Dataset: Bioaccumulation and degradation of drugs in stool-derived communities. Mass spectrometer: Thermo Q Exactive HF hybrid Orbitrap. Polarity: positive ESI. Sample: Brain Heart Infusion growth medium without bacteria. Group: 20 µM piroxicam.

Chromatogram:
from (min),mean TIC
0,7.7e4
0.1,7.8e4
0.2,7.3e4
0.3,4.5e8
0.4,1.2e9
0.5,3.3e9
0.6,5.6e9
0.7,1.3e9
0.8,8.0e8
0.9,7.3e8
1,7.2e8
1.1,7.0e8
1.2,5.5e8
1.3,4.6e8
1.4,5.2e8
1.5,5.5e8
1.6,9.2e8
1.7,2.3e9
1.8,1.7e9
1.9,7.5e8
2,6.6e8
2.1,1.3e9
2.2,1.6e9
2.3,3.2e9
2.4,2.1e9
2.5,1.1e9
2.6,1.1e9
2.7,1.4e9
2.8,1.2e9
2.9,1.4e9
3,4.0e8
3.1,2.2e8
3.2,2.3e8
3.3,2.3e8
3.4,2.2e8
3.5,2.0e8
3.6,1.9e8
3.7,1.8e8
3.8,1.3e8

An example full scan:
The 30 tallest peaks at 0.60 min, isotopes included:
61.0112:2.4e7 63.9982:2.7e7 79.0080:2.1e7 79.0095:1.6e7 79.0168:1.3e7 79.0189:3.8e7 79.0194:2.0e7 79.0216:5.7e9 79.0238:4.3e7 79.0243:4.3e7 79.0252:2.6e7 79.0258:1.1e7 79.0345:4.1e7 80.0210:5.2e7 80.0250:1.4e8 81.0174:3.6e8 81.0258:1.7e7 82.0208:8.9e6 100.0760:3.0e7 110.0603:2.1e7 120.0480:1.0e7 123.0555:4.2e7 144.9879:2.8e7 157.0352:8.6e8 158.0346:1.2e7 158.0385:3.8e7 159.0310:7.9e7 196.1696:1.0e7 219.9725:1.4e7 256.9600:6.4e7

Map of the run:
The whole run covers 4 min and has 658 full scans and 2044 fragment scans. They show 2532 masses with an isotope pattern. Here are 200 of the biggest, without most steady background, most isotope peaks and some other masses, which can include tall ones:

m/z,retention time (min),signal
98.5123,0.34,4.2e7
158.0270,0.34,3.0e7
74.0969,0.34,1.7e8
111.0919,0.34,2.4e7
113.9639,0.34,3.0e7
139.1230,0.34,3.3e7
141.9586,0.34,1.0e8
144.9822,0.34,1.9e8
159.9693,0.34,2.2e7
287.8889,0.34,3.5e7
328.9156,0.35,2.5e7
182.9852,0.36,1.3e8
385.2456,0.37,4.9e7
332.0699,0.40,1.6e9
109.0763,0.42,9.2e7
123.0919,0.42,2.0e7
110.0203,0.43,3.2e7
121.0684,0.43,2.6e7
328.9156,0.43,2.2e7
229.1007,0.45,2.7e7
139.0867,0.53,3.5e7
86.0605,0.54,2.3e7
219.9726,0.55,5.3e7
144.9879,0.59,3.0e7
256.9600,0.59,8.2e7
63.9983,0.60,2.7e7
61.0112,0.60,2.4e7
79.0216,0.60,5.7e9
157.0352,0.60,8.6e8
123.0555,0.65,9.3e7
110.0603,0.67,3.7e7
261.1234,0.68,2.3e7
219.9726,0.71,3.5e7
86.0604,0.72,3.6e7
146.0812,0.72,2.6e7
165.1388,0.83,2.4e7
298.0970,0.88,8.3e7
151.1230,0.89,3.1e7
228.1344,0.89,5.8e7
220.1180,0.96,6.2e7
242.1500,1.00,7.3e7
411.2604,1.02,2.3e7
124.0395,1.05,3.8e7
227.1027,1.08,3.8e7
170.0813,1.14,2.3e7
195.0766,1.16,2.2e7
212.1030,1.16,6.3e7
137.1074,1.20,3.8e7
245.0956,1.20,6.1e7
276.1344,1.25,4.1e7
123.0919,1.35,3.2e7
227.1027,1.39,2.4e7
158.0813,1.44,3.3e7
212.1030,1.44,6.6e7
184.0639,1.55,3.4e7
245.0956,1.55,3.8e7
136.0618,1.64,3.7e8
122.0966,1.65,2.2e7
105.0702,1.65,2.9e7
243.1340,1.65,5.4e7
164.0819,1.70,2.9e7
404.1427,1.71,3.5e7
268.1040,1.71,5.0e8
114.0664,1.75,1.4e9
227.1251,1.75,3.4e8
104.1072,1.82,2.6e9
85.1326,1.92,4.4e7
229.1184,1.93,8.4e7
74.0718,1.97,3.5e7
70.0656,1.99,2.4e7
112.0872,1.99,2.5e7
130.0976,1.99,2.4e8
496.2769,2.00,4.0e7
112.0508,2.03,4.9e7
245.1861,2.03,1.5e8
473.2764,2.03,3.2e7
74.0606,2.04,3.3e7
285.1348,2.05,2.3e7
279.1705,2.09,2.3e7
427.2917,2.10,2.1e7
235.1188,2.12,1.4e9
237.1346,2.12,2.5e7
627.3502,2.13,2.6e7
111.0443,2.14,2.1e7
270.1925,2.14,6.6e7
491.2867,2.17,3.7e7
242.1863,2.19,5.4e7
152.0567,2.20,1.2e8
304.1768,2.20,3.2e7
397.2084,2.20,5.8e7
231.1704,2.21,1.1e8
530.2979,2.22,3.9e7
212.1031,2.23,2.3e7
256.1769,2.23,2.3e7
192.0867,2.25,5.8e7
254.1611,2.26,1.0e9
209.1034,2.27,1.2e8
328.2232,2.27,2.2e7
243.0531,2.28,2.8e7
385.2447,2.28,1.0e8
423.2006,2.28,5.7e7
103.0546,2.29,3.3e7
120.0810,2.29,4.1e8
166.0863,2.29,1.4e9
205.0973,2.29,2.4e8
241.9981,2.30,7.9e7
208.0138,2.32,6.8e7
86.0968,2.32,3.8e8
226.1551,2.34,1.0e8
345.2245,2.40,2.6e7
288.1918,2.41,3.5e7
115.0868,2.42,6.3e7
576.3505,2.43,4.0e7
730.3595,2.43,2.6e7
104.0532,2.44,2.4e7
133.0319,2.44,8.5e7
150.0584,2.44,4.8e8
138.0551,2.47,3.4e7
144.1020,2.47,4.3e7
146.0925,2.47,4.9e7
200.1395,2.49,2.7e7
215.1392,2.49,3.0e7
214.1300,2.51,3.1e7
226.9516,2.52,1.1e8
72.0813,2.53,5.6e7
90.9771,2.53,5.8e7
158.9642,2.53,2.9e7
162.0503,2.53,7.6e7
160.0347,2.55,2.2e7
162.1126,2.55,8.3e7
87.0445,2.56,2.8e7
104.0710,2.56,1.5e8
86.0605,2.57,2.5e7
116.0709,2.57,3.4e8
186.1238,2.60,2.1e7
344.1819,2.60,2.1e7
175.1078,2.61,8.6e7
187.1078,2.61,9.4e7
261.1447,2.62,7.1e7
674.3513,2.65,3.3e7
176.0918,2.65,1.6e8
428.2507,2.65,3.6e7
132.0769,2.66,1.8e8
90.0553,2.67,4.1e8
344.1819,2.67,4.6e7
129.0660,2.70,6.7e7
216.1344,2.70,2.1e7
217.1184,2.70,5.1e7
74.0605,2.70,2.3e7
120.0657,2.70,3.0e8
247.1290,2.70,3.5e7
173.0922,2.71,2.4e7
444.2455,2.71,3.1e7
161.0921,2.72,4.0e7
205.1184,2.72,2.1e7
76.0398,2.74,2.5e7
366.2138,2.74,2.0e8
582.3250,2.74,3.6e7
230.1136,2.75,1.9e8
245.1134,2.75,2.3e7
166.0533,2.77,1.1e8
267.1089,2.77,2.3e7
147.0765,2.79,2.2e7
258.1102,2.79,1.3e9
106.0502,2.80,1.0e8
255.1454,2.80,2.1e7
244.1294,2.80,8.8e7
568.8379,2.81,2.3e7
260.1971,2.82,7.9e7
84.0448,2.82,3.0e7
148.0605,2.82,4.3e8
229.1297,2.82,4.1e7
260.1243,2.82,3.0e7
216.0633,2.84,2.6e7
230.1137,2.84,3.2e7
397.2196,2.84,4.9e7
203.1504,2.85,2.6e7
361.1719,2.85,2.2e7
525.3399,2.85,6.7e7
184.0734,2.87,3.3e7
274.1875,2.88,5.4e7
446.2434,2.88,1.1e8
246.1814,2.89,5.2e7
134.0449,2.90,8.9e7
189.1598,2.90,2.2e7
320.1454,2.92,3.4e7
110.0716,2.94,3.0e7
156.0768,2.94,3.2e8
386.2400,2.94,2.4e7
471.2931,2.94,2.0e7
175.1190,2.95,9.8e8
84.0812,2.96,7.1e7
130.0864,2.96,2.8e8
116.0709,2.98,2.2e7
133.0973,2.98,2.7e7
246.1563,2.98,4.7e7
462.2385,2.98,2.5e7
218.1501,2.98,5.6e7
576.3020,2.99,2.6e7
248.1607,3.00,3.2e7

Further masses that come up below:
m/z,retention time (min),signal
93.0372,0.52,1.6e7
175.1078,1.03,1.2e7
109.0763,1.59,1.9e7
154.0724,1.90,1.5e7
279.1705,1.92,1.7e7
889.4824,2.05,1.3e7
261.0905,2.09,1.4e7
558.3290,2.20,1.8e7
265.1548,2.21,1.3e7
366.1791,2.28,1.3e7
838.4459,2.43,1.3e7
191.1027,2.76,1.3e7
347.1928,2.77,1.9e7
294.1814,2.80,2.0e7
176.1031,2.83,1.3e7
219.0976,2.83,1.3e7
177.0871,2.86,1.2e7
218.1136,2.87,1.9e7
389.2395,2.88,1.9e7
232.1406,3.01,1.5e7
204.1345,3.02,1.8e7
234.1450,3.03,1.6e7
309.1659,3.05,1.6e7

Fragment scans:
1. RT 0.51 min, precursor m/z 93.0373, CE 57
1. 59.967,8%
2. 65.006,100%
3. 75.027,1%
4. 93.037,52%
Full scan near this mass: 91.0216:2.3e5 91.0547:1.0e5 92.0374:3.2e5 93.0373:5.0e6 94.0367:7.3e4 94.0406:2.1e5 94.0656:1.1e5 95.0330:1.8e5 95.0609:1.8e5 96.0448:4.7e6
[M+H]+ of C3H8OS; best candidate, uncertain: 1-methylsulfinylethane, CCS(C)=O.
Annotated peaks:
  65.006 = CH5OS+ loss of C2H4
  93.037 = precursor
Candidates for C3H8OS [M+H]+, with the chance of each:
  1-methylsulfinylethane, CCS(C)=O: 51%
  something else: 49%

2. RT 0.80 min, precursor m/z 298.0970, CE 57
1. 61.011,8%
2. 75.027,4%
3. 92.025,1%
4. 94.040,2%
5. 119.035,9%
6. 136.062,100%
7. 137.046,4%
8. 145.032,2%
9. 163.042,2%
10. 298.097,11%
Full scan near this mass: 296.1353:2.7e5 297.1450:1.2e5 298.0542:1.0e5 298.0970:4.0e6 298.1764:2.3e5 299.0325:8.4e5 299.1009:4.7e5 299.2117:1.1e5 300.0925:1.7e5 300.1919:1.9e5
[M+H]+, C11H15N5O3S, CSCC1OC(n2cnc3c(N)ncnc32)C(O)C1O, 5'-methylthioadenosine [level 2]. Compound class: Nucleosides, nucleotides, and analogues > 5-deoxyribonucleosides.
Annotated peaks:
  61.011 = C2H5S+
  75.027 = C3H7S+
  94.040 = C4H4N3+
  119.035 = C5H3N4+ loss of C6H13NO3S
  136.062 = C5H6N5+ protonated adenine
  137.046 = C5H5N4O+ loss of C6H11NO2S
  298.097 = precursor

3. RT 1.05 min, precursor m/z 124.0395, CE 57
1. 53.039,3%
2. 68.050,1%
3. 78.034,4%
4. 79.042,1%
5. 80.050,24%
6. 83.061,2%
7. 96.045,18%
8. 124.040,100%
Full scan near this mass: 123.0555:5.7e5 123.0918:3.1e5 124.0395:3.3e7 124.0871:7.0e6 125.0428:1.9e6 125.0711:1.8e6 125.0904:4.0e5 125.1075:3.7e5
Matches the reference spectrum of nicotinic acid. Formula C6H5NO2, ion [M+H]+, structure O=C(O)c1cccnc1. Could also be Isonicotinic acid (O=C(O)c1ccncc1). Compound class: Pyridines and derivatives.
Annotated peaks:
  53.039 = C4H5+ loss of C2HNO2
  68.050 = C4H6N+ loss of C2O2
  78.034 = C5H4N+ loss of CH2O2
  80.050 = C5H6N+ loss of CO2
  96.045 = C5H6NO+ loss of CO
  124.040 = precursor

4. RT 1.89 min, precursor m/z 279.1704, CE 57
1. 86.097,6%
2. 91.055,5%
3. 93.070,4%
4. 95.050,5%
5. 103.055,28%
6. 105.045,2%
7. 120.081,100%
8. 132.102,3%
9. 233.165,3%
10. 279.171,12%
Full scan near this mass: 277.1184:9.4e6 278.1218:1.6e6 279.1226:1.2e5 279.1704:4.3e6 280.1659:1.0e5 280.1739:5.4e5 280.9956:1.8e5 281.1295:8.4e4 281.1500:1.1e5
[M+H]+ of C15H22N2O3; a weak lead is 2-[[(2S)-2-amino-3-phenylpropanoyl]amino]hexanoic acid, CCCCC(NC(=O)C(N)Cc1ccccc1)C(=O)O or something close to it. Class: Carboxylic acids and derivatives.
Annotated peaks:
  86.097 = C5H12N+ loss of C10H11NO3
  91.055 = C7H7+ loss of C8H16N2O3
  95.050 = C6H7O+ loss of C9H16N2O2
  103.055 = C8H7+ loss of C7H16N2O3
  120.081 = C8H10N+ loss of C7H13NO3
  279.171 = precursor

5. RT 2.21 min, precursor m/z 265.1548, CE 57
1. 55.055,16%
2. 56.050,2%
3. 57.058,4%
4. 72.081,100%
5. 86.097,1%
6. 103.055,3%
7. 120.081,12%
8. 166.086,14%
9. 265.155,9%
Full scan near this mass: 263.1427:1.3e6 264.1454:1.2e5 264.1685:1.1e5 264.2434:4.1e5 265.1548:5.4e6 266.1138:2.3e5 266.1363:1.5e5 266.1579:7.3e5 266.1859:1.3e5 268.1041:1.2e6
Level 2: Valylphenylalanine | C14H20N2O3 | [M+H]+ | CC(C)C(N)C(=O)NC(Cc1ccccc1)C(=O)O. Belongs to Organic acids and derivatives / Carboxylic acids and derivatives.
Annotated peaks:
  55.055 = C4H7+
  72.081 = C4H10N+ valine immonium
  103.055 = C8H7+ loss of C6H14N2O3
  120.081 = C8H10N+ phenylalanine immonium
  166.086 = C9H12NO2+ from *NC(Cc1ccccc1)C(=O)O
  265.155 = precursor

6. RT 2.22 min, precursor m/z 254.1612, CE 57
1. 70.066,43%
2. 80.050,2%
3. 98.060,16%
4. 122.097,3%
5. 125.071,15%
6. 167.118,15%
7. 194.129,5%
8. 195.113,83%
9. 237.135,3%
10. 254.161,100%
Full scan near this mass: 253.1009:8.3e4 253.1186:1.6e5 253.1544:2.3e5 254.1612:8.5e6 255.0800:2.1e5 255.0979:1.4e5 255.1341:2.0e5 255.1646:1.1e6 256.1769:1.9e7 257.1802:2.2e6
[M+H]+ of C11H19N5O2; a weak lead is Verpacamide A, NC(N)=NCCCC1NC(=O)C2CCCN2C1=O or something close to it. Class: Carboxylic acids and derivatives.
Annotated peaks:
  70.066 = C4H8N+ loss of C7H12N4O2
  98.060 = C5H8NO+ loss of C6H12N4O
  125.071 = C6H9N2O+ loss of C5H11N3O
  167.118 = C9H15N2O+ loss of C2H5N3O
  194.129 = C10H16N3O+ loss of CH4N2O
  195.113 = C10H15N2O2+ loss of CH5N3
  254.161 = precursor

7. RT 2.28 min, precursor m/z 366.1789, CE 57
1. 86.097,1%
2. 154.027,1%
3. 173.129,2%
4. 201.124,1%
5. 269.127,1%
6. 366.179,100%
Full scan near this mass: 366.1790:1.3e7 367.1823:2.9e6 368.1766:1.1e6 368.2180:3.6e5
[M+K]+ of C16H29N3O4; a weak lead is Leu-Val-Pro, CC(C)CC(N)C(=O)NC(C(=O)N1CCCC1C(=O)O)C(C)C or something close to it. Class: Carboxylic acids and derivatives. Another ion of the same compound would help confirm this.
Annotated peaks:
  86.097 = C5H12N+
  154.027 = C5H9KNO2+
  173.129 = C8H17N2O2+ loss of C8H12KNO2
  201.124 = C9H17N2O3+ loss of C7H12KNO
  269.127 = C11H22KN2O3+ loss of C5H7NO
  366.179 = precursor

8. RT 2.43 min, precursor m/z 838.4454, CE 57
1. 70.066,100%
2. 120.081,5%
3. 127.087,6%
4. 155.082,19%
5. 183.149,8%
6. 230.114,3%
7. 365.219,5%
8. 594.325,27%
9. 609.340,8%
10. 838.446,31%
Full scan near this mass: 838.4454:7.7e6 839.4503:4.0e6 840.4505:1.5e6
[M+H]+ of C41H59N9O10; a weak lead is CCC(C)C(NC(=O)C1CCCN1C(=O)CNC(=O)C1CCCN1C(=O)C(Cc1ccccc1)NC(=O)C1CCCN1)C(=O)N1CCCC1C(=O)NC(CC(N)=O)C(=O)O or something close to it.
Annotated peaks:
  70.066 = C4H8N+
  120.081 = C8H10N+
  127.087 = C6H11N2O+
  155.082 = C7H11N2O2+
  183.149 = C10H19N2O+
  838.446 = precursor
Candidates for C41H59N9O10 [M+H]+, with the chance of each:
  CCC(C)C(NC(=O)C1CCCN1C(=O)CNC(=O)C1CCCN1C(=O)C(Cc1ccccc1)NC(=O)C1CCCN1)C(=O)N1CCCC1C(=O)NC(CC(N)=O)C(=O)O: 42%
  CC(C)CC(NC(=O)C1CCCN1C(=O)CNC(=O)C1CCCN1C(=O)C(Cc1ccccc1)NC(=O)C1CCCN1)C(=O)N1CCCC1C(=O)NC(CC(N)=O)C(=O)O (in silico): 3%
  something else: 55%

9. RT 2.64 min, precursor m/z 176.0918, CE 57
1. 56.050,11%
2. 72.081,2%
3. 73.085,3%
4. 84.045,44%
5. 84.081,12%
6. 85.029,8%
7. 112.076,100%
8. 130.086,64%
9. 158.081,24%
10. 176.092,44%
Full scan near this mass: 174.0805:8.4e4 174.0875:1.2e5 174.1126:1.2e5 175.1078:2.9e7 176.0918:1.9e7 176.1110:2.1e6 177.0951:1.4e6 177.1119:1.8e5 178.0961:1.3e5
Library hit: CCNC(CCC(=O)O)C(=O)O; C7H13NO4; [M+H]+.
Annotated peaks:
  84.045 = C4H6NO+ loss of C3H8O3
  84.081 = C5H10N+ loss of C2H4O4
  85.029 = C4H5O2+ loss of C3H9NO2
  112.076 = C6H10NO+ loss of CH2O2 + H2O
  130.086 = C6H12NO2+ loss of CH2O2
  158.081 = C7H12NO3+ loss of H2O
  176.092 = precursor

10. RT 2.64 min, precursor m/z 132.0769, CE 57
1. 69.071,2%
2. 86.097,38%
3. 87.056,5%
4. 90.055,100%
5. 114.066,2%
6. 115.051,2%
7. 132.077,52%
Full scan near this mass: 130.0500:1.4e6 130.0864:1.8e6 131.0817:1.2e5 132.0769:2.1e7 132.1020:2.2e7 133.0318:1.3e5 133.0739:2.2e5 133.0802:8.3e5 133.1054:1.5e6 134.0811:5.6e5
Likely Creatine, CN(CC(=O)O)C(=N)N (C4H9N3O2, [M+H]+). Class: Carboxylic acids and derivatives. The spectrum may be mixed.
Annotated peaks:
  87.056 = C3H7N2O+ loss of CH3NO
  90.055 = C3H8NO2+ loss of CH2N2
  132.077 = precursor
Candidates for C4H9N3O2 [M+H]+, with the chance of each:
  Creatine, CN(CC(=O)O)C(=N)N: 89%
  something else: 11%

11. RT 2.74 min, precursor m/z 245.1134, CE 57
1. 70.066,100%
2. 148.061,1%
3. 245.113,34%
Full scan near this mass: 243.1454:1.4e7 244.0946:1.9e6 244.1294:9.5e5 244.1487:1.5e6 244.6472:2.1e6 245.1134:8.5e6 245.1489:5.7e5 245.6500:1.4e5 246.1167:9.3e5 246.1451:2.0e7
Likely Prolylglutamic acid, O=C(O)CCC(NC(=O)C1CCCN1)C(=O)O or a close isomer (C10H16N2O5, [M+H]+). Class: Carboxylic acids and derivatives.
Annotated peaks:
  70.066 = C4H8N+ loss of C6H9NO5
  245.113 = precursor

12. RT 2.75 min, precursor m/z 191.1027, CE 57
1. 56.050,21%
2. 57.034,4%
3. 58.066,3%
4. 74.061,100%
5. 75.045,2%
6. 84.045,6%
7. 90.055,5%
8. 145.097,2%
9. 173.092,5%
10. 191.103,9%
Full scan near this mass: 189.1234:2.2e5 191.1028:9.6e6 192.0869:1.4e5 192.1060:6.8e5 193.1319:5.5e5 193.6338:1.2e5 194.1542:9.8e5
[M+H]+ of C7H14N2O4; a weak lead is H-thr-ala-oh, CC(NC(=O)C(N)C(C)O)C(=O)O or something close to it. Class: Carboxylic acids and derivatives.
Annotated peaks:
  56.050 = C3H6N+ loss of C4H9NO4
  74.061 = C3H8NO+ loss of C4H7NO3
  84.045 = C4H6NO+ loss of C3H9NO3
  90.055 = C3H8NO2+ loss of C4H7NO2
  173.092 = C7H13N2O3+ loss of H2O
  191.103 = precursor

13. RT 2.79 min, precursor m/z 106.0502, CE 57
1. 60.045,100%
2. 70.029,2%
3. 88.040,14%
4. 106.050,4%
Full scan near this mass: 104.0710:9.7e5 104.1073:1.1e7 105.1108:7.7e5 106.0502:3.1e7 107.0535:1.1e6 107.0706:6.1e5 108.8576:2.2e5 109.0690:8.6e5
[M+H]+ of C3H7NO3: SERINE, NC(CO)C(=O)O. Class: Carboxylic acids and derivatives.
Annotated peaks:
  60.045 = C2H6NO+ loss of CH2O2
  88.040 = C3H6NO2+ loss of H2O
  106.050 = precursor
Candidates for C3H7NO3 [M+H]+, with the chance of each:
  SERINE, NC(CO)C(=O)O: 92%
  something else: 8%

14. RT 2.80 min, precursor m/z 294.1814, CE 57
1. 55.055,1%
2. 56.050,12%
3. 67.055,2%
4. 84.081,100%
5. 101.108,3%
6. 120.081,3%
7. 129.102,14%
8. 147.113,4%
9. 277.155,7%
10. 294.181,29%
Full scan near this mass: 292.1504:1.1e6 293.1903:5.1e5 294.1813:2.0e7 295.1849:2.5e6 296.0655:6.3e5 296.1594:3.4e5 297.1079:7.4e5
[M+H]+ of C15H23N3O3; a weak lead is Lysylphenylalanine, NCCCCC(N)C(=O)NC(Cc1ccccc1)C(=O)O or something close to it. Class: Carboxylic acids and derivatives.
Annotated peaks:
  56.050 = C3H6N+
  84.081 = C5H10N+
  129.102 = C6H13N2O+ loss of C9H11NO2
  277.155 = C15H21N2O3+ loss of NH3
  294.181 = precursor

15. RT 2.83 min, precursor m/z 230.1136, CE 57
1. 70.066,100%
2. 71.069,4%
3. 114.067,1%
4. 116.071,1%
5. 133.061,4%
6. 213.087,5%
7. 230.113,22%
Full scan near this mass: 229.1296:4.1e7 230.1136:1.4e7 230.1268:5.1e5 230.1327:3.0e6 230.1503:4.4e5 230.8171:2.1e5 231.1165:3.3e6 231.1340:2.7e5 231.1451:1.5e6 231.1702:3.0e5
[M+H]+ of C9H15N3O4; a weak lead is prolylasparagine, NC(=O)CC(NC(=O)C1CCCN1)C(=O)O or something close to it. Class: Peptidomimetics.
Annotated peaks:
  70.066 = C4H8N+ loss of C5H8N2O4
  213.087 = C9H13N2O4+ loss of NH3
  230.113 = precursor

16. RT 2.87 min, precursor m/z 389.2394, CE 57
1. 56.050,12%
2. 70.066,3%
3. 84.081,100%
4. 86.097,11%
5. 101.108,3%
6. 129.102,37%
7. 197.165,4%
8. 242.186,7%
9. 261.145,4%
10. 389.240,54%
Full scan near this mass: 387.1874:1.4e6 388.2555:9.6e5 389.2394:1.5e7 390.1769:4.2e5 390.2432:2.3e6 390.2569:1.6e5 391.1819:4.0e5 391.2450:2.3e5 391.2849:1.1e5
[M+H]+ of C17H32N4O6; a weak lead is Lys-Ile-Glu, CCC(C)C(NC(=O)C(N)CCCCN)C(=O)NC(CCC(=O)O)C(=O)O or something close to it. Class: Polypeptides.
Annotated peaks:
  56.050 = C3H6N+
  84.081 = C5H10N+
  86.097 = C5H12N+
  129.102 = C6H13N2O+
  242.186 = C12H24N3O2+ loss of C5H9NO4
  389.240 = precursor
Candidates for C17H32N4O6 [M+H]+, with the chance of each:
  Lys-Ile-Glu, CCC(C)C(NC(=O)C(N)CCCCN)C(=O)NC(CCC(=O)O)C(=O)O: 30%
  Lys-Leu-Glu, CC(C)CC(NC(=O)C(N)CCCCN)C(=O)NC(CCC(=O)O)C(=O)O: 11%
  something else: 59%

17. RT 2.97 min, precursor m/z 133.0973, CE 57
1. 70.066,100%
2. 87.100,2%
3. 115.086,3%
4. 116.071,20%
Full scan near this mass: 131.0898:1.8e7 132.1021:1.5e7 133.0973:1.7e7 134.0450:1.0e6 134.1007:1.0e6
Likely Ornithine, NCCCC(N)C(=O)O (C5H12N2O2, [M+H]+). Class: Carboxylic acids and derivatives.
Annotated peaks:
  70.066 = C4H8N+ loss of CH5NO2
  116.071 = C5H10NO2+ loss of NH3
Candidates for C5H12N2O2 [M+H]+, with the chance of each:
  Ornithine, NCCCC(N)C(=O)O: 83%
  something else: 17%

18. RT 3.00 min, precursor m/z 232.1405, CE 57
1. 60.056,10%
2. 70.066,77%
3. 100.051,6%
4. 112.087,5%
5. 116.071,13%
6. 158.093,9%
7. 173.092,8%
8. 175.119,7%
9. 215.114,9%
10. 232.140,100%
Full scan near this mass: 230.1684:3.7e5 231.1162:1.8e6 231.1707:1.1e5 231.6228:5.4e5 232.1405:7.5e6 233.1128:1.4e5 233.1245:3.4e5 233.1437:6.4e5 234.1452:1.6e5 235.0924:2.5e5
[M+H]+ of C8H17N5O3; a weak lead is Gly-Arg, N=C(N)NCCCC(NC(=O)CN)C(=O)O or something close to it. Class: Carboxylic acids and derivatives.
Annotated peaks:
  70.066 = C4H8N+ loss of C4H10N4O3
  100.051 = C3H6N3O+ loss of C5H12N2O2
  112.087 = C5H10N3+ loss of C3H8N2O3
  116.071 = C5H10NO2+ loss of C3H8N4O
  158.093 = C6H12N3O2+ loss of C2H6N2O
  173.092 = C7H13N2O3+ loss of CH5N3
  175.119 = C6H15N4O2+ loss of C2H3NO
  215.114 = C8H15N4O3+ loss of NH3
  232.140 = precursor

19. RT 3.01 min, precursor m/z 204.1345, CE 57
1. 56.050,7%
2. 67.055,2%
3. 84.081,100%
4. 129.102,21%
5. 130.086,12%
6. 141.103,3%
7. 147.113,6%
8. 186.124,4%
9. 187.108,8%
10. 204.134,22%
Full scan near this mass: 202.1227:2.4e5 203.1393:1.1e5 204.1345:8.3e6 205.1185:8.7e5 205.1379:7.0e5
[M+H]+ of C8H17N3O3; a weak lead is GK dipeptide, NCCCCC(NC(=O)CN)C(=O)O or something close to it. Class: Carboxylic acids and derivatives.
Annotated peaks:
  56.050 = C3H6N+ loss of C5H12N2O3
  84.081 = C5H10N+ loss of C3H8N2O3
  129.102 = C6H13N2O+ loss of C2H5NO2
  130.086 = C6H12NO2+ loss of C2H6N2O
  147.113 = C6H15N2O2+ loss of C2H3NO
  187.108 = C8H15N2O3+ loss of NH3
  204.134 = precursor

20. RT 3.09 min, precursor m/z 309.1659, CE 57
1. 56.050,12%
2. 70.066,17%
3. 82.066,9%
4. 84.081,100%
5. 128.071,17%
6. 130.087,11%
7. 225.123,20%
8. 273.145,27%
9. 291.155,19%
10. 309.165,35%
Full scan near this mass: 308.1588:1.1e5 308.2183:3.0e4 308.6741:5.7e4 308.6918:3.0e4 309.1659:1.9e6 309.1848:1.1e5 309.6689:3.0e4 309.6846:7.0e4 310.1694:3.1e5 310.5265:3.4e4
C12H24N2O7, [M+H]+: fructosyl-lysine or an isomer (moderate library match). NC(CCCCNCC(=O)C(O)C(O)C(O)CO)C(=O)O. Compound class: Organic acids and derivatives > Carboxylic acids and derivatives.
Annotated peaks:
  56.050 = C3H6N+
  70.066 = C4H8N+
  82.066 = C5H8N+
  84.081 = C5H10N+
  128.071 = C6H10NO2+ loss of C6H15NO5
  130.087 = C6H12NO2+ loss of C6H13NO5
  225.123 = C11H17N2O3+
  273.145 = C12H21N2O5+ loss of 2 H2O
  291.155 = C12H23N2O6+ loss of H2O
  309.165 = precursor

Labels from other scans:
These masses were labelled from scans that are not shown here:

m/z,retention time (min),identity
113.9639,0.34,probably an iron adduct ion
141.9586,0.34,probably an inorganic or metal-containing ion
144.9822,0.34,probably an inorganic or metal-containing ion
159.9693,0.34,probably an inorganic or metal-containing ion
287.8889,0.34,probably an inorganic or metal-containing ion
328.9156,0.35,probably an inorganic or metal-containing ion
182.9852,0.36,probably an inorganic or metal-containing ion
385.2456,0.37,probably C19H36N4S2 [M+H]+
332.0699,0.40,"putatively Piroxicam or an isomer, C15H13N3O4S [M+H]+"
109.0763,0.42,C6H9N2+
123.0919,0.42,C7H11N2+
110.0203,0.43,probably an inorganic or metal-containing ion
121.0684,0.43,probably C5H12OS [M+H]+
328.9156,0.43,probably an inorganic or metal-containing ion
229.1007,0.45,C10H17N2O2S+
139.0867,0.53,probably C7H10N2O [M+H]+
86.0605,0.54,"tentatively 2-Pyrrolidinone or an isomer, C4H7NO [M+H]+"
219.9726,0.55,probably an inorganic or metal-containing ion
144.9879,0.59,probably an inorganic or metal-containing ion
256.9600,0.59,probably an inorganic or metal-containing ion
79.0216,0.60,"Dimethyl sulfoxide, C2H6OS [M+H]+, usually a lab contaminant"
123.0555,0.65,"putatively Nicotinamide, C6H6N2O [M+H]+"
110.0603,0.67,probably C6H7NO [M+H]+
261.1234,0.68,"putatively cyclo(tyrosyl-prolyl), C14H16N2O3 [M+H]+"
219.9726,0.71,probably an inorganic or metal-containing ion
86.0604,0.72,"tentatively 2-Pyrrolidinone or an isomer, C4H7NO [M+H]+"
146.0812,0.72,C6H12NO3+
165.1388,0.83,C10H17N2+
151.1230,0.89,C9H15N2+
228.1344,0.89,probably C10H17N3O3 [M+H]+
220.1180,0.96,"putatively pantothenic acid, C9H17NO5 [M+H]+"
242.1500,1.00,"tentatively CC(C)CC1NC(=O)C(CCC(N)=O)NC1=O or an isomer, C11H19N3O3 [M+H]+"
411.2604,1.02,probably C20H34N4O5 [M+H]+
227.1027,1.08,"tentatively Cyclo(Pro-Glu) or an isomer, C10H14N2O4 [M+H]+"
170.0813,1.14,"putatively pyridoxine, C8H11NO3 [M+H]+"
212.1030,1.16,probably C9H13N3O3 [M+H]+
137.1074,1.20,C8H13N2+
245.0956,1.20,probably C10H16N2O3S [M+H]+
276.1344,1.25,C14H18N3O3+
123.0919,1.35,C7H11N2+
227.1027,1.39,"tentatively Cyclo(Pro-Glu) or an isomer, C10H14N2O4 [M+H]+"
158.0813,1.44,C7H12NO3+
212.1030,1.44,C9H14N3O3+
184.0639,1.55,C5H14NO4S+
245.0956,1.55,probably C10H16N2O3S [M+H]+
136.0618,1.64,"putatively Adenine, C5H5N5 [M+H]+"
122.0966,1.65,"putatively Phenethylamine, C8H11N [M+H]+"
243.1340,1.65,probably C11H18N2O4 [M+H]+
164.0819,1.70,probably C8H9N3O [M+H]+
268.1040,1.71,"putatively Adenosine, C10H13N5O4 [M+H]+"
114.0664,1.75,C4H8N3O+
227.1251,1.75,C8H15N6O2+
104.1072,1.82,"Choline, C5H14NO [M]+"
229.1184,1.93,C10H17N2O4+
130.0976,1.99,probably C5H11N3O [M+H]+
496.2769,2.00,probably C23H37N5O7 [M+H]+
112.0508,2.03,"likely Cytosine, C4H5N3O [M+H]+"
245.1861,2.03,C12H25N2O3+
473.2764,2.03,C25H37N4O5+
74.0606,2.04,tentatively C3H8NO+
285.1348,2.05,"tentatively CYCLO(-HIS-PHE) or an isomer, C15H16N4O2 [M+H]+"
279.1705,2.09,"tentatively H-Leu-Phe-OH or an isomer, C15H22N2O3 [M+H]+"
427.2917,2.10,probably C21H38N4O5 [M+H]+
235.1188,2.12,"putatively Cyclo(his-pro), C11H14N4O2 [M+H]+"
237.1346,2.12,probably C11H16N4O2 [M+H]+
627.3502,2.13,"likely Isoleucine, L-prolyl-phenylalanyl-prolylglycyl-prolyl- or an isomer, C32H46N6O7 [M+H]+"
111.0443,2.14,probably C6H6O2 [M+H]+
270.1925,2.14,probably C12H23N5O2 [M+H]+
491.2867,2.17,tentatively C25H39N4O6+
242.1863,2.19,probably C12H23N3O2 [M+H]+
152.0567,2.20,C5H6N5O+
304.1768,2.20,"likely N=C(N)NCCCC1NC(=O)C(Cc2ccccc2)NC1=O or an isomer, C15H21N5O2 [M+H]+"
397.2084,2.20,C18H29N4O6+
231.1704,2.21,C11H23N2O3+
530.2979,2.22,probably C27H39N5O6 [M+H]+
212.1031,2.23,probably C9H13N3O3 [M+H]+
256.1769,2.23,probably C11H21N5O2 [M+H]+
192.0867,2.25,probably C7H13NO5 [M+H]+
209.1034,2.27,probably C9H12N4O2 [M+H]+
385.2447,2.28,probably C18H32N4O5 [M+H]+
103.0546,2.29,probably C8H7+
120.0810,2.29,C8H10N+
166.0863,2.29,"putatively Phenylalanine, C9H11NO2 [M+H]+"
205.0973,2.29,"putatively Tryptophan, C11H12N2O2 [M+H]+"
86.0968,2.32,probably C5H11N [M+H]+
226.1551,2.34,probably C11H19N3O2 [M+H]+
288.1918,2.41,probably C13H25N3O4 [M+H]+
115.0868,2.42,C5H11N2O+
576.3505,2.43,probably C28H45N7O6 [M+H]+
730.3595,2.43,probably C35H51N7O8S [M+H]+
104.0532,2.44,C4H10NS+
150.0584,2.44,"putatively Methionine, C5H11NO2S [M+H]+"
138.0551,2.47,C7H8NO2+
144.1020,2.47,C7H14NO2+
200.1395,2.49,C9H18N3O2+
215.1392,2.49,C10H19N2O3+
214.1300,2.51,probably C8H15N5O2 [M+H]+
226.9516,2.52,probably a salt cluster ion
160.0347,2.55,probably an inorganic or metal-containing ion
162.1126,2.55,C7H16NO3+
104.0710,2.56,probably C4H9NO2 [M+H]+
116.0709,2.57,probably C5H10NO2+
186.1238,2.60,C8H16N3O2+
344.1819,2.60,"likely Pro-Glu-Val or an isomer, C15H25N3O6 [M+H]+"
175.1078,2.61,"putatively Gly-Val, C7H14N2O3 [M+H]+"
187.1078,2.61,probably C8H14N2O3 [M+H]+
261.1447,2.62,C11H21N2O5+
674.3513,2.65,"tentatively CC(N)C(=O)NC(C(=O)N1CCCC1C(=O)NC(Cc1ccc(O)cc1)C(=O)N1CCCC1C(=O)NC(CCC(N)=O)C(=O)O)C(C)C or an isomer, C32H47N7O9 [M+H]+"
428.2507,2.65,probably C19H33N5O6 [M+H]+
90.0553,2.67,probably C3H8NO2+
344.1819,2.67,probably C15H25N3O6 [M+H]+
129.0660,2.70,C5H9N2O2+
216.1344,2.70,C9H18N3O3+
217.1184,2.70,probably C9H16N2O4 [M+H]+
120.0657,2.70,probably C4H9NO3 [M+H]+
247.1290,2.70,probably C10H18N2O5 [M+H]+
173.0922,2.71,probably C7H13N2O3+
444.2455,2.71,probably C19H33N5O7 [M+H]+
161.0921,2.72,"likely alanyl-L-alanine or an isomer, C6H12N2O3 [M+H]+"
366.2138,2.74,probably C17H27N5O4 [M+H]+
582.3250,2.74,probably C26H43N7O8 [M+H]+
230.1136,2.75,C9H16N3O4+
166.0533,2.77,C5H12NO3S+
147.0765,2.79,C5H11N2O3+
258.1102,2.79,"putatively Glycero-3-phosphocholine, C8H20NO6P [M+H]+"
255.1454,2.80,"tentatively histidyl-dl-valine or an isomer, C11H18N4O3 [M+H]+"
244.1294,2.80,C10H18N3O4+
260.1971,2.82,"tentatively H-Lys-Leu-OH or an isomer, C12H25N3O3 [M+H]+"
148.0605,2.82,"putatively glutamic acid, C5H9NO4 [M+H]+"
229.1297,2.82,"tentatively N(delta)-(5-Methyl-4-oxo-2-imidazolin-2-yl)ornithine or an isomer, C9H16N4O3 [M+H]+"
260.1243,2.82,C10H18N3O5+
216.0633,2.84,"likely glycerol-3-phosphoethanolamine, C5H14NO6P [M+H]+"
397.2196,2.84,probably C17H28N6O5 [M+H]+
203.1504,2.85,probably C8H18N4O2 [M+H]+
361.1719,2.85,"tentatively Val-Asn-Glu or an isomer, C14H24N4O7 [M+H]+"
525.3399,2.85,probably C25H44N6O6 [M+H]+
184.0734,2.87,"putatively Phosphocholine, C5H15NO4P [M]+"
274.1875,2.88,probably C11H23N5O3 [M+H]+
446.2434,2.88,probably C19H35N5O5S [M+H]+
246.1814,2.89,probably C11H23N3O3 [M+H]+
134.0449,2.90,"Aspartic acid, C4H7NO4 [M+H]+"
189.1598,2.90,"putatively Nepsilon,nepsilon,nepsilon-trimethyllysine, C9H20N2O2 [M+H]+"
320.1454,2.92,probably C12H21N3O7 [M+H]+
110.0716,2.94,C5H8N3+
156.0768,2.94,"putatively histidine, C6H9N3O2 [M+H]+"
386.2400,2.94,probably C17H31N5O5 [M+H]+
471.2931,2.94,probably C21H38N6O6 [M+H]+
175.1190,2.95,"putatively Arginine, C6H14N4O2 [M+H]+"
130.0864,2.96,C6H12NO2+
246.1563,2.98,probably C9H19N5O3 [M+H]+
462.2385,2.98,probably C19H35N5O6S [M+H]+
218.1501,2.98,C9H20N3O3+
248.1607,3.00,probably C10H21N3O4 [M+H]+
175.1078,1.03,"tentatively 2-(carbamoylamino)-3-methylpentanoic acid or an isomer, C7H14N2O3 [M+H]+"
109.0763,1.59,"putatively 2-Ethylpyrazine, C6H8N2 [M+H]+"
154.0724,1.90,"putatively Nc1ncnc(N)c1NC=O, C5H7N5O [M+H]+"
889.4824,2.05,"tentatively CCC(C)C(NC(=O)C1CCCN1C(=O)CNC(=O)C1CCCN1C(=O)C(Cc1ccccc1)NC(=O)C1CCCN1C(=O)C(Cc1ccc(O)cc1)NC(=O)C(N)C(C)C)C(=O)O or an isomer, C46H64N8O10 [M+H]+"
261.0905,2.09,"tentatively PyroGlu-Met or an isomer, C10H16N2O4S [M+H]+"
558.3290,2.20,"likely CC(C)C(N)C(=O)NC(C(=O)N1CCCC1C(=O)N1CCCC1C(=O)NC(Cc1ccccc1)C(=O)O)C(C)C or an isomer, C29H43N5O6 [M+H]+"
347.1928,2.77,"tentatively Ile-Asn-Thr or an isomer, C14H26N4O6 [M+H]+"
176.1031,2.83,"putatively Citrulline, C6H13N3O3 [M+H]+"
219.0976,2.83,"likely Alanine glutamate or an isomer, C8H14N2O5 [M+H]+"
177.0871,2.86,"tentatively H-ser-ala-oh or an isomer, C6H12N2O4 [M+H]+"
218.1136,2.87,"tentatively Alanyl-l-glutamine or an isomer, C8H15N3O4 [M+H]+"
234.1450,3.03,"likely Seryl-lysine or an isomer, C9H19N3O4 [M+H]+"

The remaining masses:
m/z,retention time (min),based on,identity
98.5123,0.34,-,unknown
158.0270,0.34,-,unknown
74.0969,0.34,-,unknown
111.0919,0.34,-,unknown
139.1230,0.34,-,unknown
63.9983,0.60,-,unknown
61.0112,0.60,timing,"probably [M+H-H2O]+ of the molecule that gives 79.0216 (Dimethyl sulfoxide), usually a lab contaminant"
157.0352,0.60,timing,"probably [2M+H]+ of the molecule that gives 79.0216 (Dimethyl sulfoxide), usually a lab contaminant"
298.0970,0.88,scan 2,"putatively 5'-methylthioadenosine, C11H15N5O3S [M+H]+"
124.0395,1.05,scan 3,"putatively nicotinic acid or an isomer, C6H5NO2 [M+H]+"
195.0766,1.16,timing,probably [M+H-NH3]+ of the molecule that gives 212.1030 (C9H13N3O3)
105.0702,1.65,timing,probably [M+H-NH3]+ of the molecule that gives 122.0966 (putatively Phenethylamine)
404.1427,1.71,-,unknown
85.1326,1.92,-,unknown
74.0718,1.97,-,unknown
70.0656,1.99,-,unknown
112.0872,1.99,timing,probably [M+H-H2O]+ of the molecule that gives 130.0976 (C5H11N3O)
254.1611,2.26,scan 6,"tentatively Verpacamide A or an isomer, C11H19N5O2 [M+H]+"
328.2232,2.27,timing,probably [M+H]+ of the molecule that gives 366.1791 (tentatively Leu-Val-Pro or an isomer)
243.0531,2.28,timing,probably [M+K]+ of the molecule that gives 205.0973 (putatively Tryptophan)
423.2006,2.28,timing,probably [M+K]+ of the molecule that gives 385.2447 (C18H32N4O5)
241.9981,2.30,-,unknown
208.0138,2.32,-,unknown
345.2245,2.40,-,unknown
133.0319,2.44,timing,probably [M+H-NH3]+ of the molecule that gives 150.0584 (putatively Methionine)
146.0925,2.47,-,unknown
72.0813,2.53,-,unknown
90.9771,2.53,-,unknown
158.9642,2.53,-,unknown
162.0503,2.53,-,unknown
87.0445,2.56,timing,probably [M+H-NH3]+ of the molecule that gives 104.0710 (C4H9NO2)
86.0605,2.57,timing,probably [M+H-H2O]+ of the molecule that gives 104.0710 (C4H9NO2)
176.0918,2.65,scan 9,"putatively CCNC(CCC(=O)O)C(=O)O, C7H13NO4 [M+H]+"
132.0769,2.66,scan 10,"likely Creatine, C4H9N3O2 [M+H]+ (the spectrum may be mixed)"
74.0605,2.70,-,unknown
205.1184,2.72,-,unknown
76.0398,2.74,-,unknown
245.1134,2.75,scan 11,"likely Prolylglutamic acid or an isomer, C10H16N2O5 [M+H]+"
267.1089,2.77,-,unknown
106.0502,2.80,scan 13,"SERINE, C3H7NO3 [M+H]+"
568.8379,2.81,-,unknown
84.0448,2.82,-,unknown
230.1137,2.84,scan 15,"tentatively prolylasparagine or an isomer, C9H15N3O4 [M+H]+"
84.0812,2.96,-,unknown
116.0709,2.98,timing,probably [M+H-NH3]+ of the molecule that gives 133.0973 (likely Ornithine)
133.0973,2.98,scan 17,"likely Ornithine, C5H12N2O2 [M+H]+"
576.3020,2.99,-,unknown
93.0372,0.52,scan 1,"tentatively 1-methylsulfinylethane, C3H8OS [M+H]+"
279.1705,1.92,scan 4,"tentatively 2-[[(2S)-2-amino-3-phenylpropanoyl]amino]hexanoic acid or an isomer, C15H22N2O3 [M+H]+"
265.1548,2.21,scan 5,"putatively Valylphenylalanine, C14H20N2O3 [M+H]+"
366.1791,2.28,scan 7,"tentatively Leu-Val-Pro or an isomer, C16H29N3O4 [M+K]+"
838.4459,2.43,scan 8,"tentatively CCC(C)C(NC(=O)C1CCCN1C(=O)CNC(=O)C1CCCN1C(=O)C(Cc1ccccc1)NC(=O)C1CCCN1)C(=O)N1CCCC1C(=O)NC(CC(N)=O)C(=O)O or an isomer, C41H59N9O10 [M+H]+"
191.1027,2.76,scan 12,"tentatively H-thr-ala-oh or an isomer, C7H14N2O4 [M+H]+"
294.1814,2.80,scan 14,"tentatively Lysylphenylalanine or an isomer, C15H23N3O3 [M+H]+"
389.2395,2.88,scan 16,"tentatively Lys-Ile-Glu or an isomer, C17H32N4O6 [M+H]+"
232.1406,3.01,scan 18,"tentatively Gly-Arg or an isomer, C8H17N5O3 [M+H]+"
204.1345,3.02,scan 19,"tentatively GK dipeptide or an isomer, C8H17N3O3 [M+H]+"
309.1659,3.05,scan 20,"tentatively fructosyl-lysine or an isomer, C12H24N2O7 [M+H]+"

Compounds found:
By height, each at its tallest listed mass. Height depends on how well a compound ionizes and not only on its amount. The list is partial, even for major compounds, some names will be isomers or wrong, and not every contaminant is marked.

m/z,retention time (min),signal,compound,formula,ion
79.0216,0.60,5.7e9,"Dimethyl sulfoxide, usually a lab contaminant",C2H6OS,[M+H]+
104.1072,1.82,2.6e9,Choline,C5H14NO,[M]+
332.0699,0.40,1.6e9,putatively Piroxicam or an isomer,C15H13N3O4S,[M+H]+
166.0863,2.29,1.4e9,putatively Phenylalanine,C9H11NO2,[M+H]+
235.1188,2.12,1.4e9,putatively Cyclo(his-pro),C11H14N4O2,[M+H]+
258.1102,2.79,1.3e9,putatively Glycero-3-phosphocholine,C8H20NO6P,[M+H]+
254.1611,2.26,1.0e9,tentatively Verpacamide A or an isomer,C11H19N5O2,[M+H]+
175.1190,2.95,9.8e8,putatively Arginine,C6H14N4O2,[M+H]+
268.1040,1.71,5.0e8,putatively Adenosine,C10H13N5O4,[M+H]+
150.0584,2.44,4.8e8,putatively Methionine,C5H11NO2S,[M+H]+
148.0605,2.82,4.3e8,putatively glutamic acid,C5H9NO4,[M+H]+
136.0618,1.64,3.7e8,putatively Adenine,C5H5N5,[M+H]+
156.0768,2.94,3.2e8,putatively histidine,C6H9N3O2,[M+H]+
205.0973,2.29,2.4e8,putatively Tryptophan,C11H12N2O2,[M+H]+
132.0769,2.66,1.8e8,likely Creatine (the spectrum may be mixed),C4H9N3O2,[M+H]+
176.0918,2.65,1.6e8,putatively CCNC(CCC(=O)O)C(=O)O,C7H13NO4,[M+H]+
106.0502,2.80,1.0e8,SERINE,C3H7NO3,[M+H]+
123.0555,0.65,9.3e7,putatively Nicotinamide,C6H6N2O,[M+H]+
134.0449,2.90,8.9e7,Aspartic acid,C4H7NO4,[M+H]+
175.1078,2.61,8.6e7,putatively Gly-Val,C7H14N2O3,[M+H]+
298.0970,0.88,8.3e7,putatively 5'-methylthioadenosine,C11H15N5O3S,[M+H]+
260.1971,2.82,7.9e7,tentatively H-Lys-Leu-OH or an isomer,C12H25N3O3,[M+H]+
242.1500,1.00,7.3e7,tentatively CC(C)CC1NC(=O)C(CCC(N)=O)NC1=O or an isomer,C11H19N3O3,[M+H]+
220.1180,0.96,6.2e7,putatively pantothenic acid,C9H17NO5,[M+H]+
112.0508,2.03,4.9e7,likely Cytosine,C4H5N3O,[M+H]+
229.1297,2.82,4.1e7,tentatively N(delta)-(5-Methyl-4-oxo-2-imidazolin-2-yl)ornithine or an isomer,C9H16N4O3,[M+H]+
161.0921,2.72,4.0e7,likely alanyl-L-alanine or an isomer,C6H12N2O3,[M+H]+
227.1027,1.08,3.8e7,tentatively Cyclo(Pro-Glu) or an isomer,C10H14N2O4,[M+H]+
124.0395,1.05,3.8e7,putatively nicotinic acid or an isomer,C6H5NO2,[M+H]+
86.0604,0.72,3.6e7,tentatively 2-Pyrrolidinone or an isomer,C4H7NO,[M+H]+
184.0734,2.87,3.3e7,putatively Phosphocholine,C5H15NO4P,[M]+
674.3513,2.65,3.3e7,tentatively CC(N)C(=O)NC(C(=O)N1CCCC1C(=O)NC(Cc1ccc(O)cc1)C(=O)N1CCCC1C(=O)NC(CCC(N)=O)C(=O)O)C(C)C or an isomer,C32H47N7O9,[M+H]+
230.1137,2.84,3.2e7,tentatively prolylasparagine or an isomer,C9H15N3O4,[M+H]+
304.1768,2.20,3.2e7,likely N=C(N)NCCCC1NC(=O)C(Cc2ccccc2)NC1=O or an isomer,C15H21N5O2,[M+H]+
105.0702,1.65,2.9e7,putatively Phenethylamine,C8H11N,probably [M+H-NH3]+
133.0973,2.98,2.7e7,likely Ornithine,C5H12N2O2,[M+H]+
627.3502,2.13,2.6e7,"likely Isoleucine, L-prolyl-phenylalanyl-prolylglycyl-prolyl- or an isomer",C32H46N6O7,[M+H]+
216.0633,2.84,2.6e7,likely glycerol-3-phosphoethanolamine,C5H14NO6P,[M+H]+
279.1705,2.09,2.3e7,tentatively H-Leu-Phe-OH or an isomer,C15H22N2O3,[M+H]+
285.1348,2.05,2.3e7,tentatively CYCLO(-HIS-PHE) or an isomer,C15H16N4O2,[M+H]+
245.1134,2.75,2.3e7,likely Prolylglutamic acid or an isomer,C10H16N2O5,[M+H]+
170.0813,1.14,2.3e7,putatively pyridoxine,C8H11NO3,[M+H]+
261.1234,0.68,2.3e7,putatively cyclo(tyrosyl-prolyl),C14H16N2O3,[M+H]+
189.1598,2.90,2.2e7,"putatively Nepsilon,nepsilon,nepsilon-trimethyllysine",C9H20N2O2,[M+H]+
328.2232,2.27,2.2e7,tentatively Leu-Val-Pro or an isomer,C16H29N3O4,probably [M+H]+
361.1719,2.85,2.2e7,tentatively Val-Asn-Glu or an isomer,C14H24N4O7,[M+H]+
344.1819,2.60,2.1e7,likely Pro-Glu-Val or an isomer,C15H25N3O6,[M+H]+
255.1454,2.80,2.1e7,tentatively histidyl-dl-valine or an isomer,C11H18N4O3,[M+H]+
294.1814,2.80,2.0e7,tentatively Lysylphenylalanine or an isomer,C15H23N3O3,[M+H]+
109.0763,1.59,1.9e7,putatively 2-Ethylpyrazine,C6H8N2,[M+H]+
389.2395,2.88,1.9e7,tentatively Lys-Ile-Glu or an isomer,C17H32N4O6,[M+H]+
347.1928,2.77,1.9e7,tentatively Ile-Asn-Thr or an isomer,C14H26N4O6,[M+H]+
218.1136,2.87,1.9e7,tentatively Alanyl-l-glutamine or an isomer,C8H15N3O4,[M+H]+
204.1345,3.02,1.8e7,tentatively GK dipeptide or an isomer,C8H17N3O3,[M+H]+
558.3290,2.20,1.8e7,likely CC(C)C(N)C(=O)NC(C(=O)N1CCCC1C(=O)N1CCCC1C(=O)NC(Cc1ccccc1)C(=O)O)C(C)C or an isomer,C29H43N5O6,[M+H]+
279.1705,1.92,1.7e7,tentatively 2-[[(2S)-2-amino-3-phenylpropanoyl]amino]hexanoic acid or an isomer,C15H22N2O3,[M+H]+
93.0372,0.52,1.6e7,tentatively 1-methylsulfinylethane,C3H8OS,[M+H]+
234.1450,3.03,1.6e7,likely Seryl-lysine or an isomer,C9H19N3O4,[M+H]+
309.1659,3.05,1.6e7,tentatively fructosyl-lysine or an isomer,C12H24N2O7,[M+H]+
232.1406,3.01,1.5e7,tentatively Gly-Arg or an isomer,C8H17N5O3,[M+H]+
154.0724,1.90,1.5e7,putatively Nc1ncnc(N)c1NC=O,C5H7N5O,[M+H]+
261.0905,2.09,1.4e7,tentatively PyroGlu-Met or an isomer,C10H16N2O4S,[M+H]+
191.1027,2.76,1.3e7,tentatively H-thr-ala-oh or an isomer,C7H14N2O4,[M+H]+
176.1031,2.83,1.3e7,putatively Citrulline,C6H13N3O3,[M+H]+
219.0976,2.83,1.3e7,likely Alanine glutamate or an isomer,C8H14N2O5,[M+H]+
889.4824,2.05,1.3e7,tentatively CCC(C)C(NC(=O)C1CCCN1C(=O)CNC(=O)C1CCCN1C(=O)C(Cc1ccccc1)NC(=O)C1CCCN1C(=O)C(Cc1ccc(O)cc1)NC(=O)C(N)C(C)C)C(=O)O or an isomer,C46H64N8O10,[M+H]+
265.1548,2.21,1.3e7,putatively Valylphenylalanine,C14H20N2O3,[M+H]+
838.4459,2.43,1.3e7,tentatively CCC(C)C(NC(=O)C1CCCN1C(=O)CNC(=O)C1CCCN1C(=O)C(Cc1ccccc1)NC(=O)C1CCCN1)C(=O)N1CCCC1C(=O)NC(CC(N)=O)C(=O)O or an isomer,C41H59N9O10,[M+H]+
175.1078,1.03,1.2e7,tentatively 2-(carbamoylamino)-3-methylpentanoic acid or an isomer,C7H14N2O3,[M+H]+
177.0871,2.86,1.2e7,tentatively H-ser-ala-oh or an isomer,C6H12N2O4,[M+H]+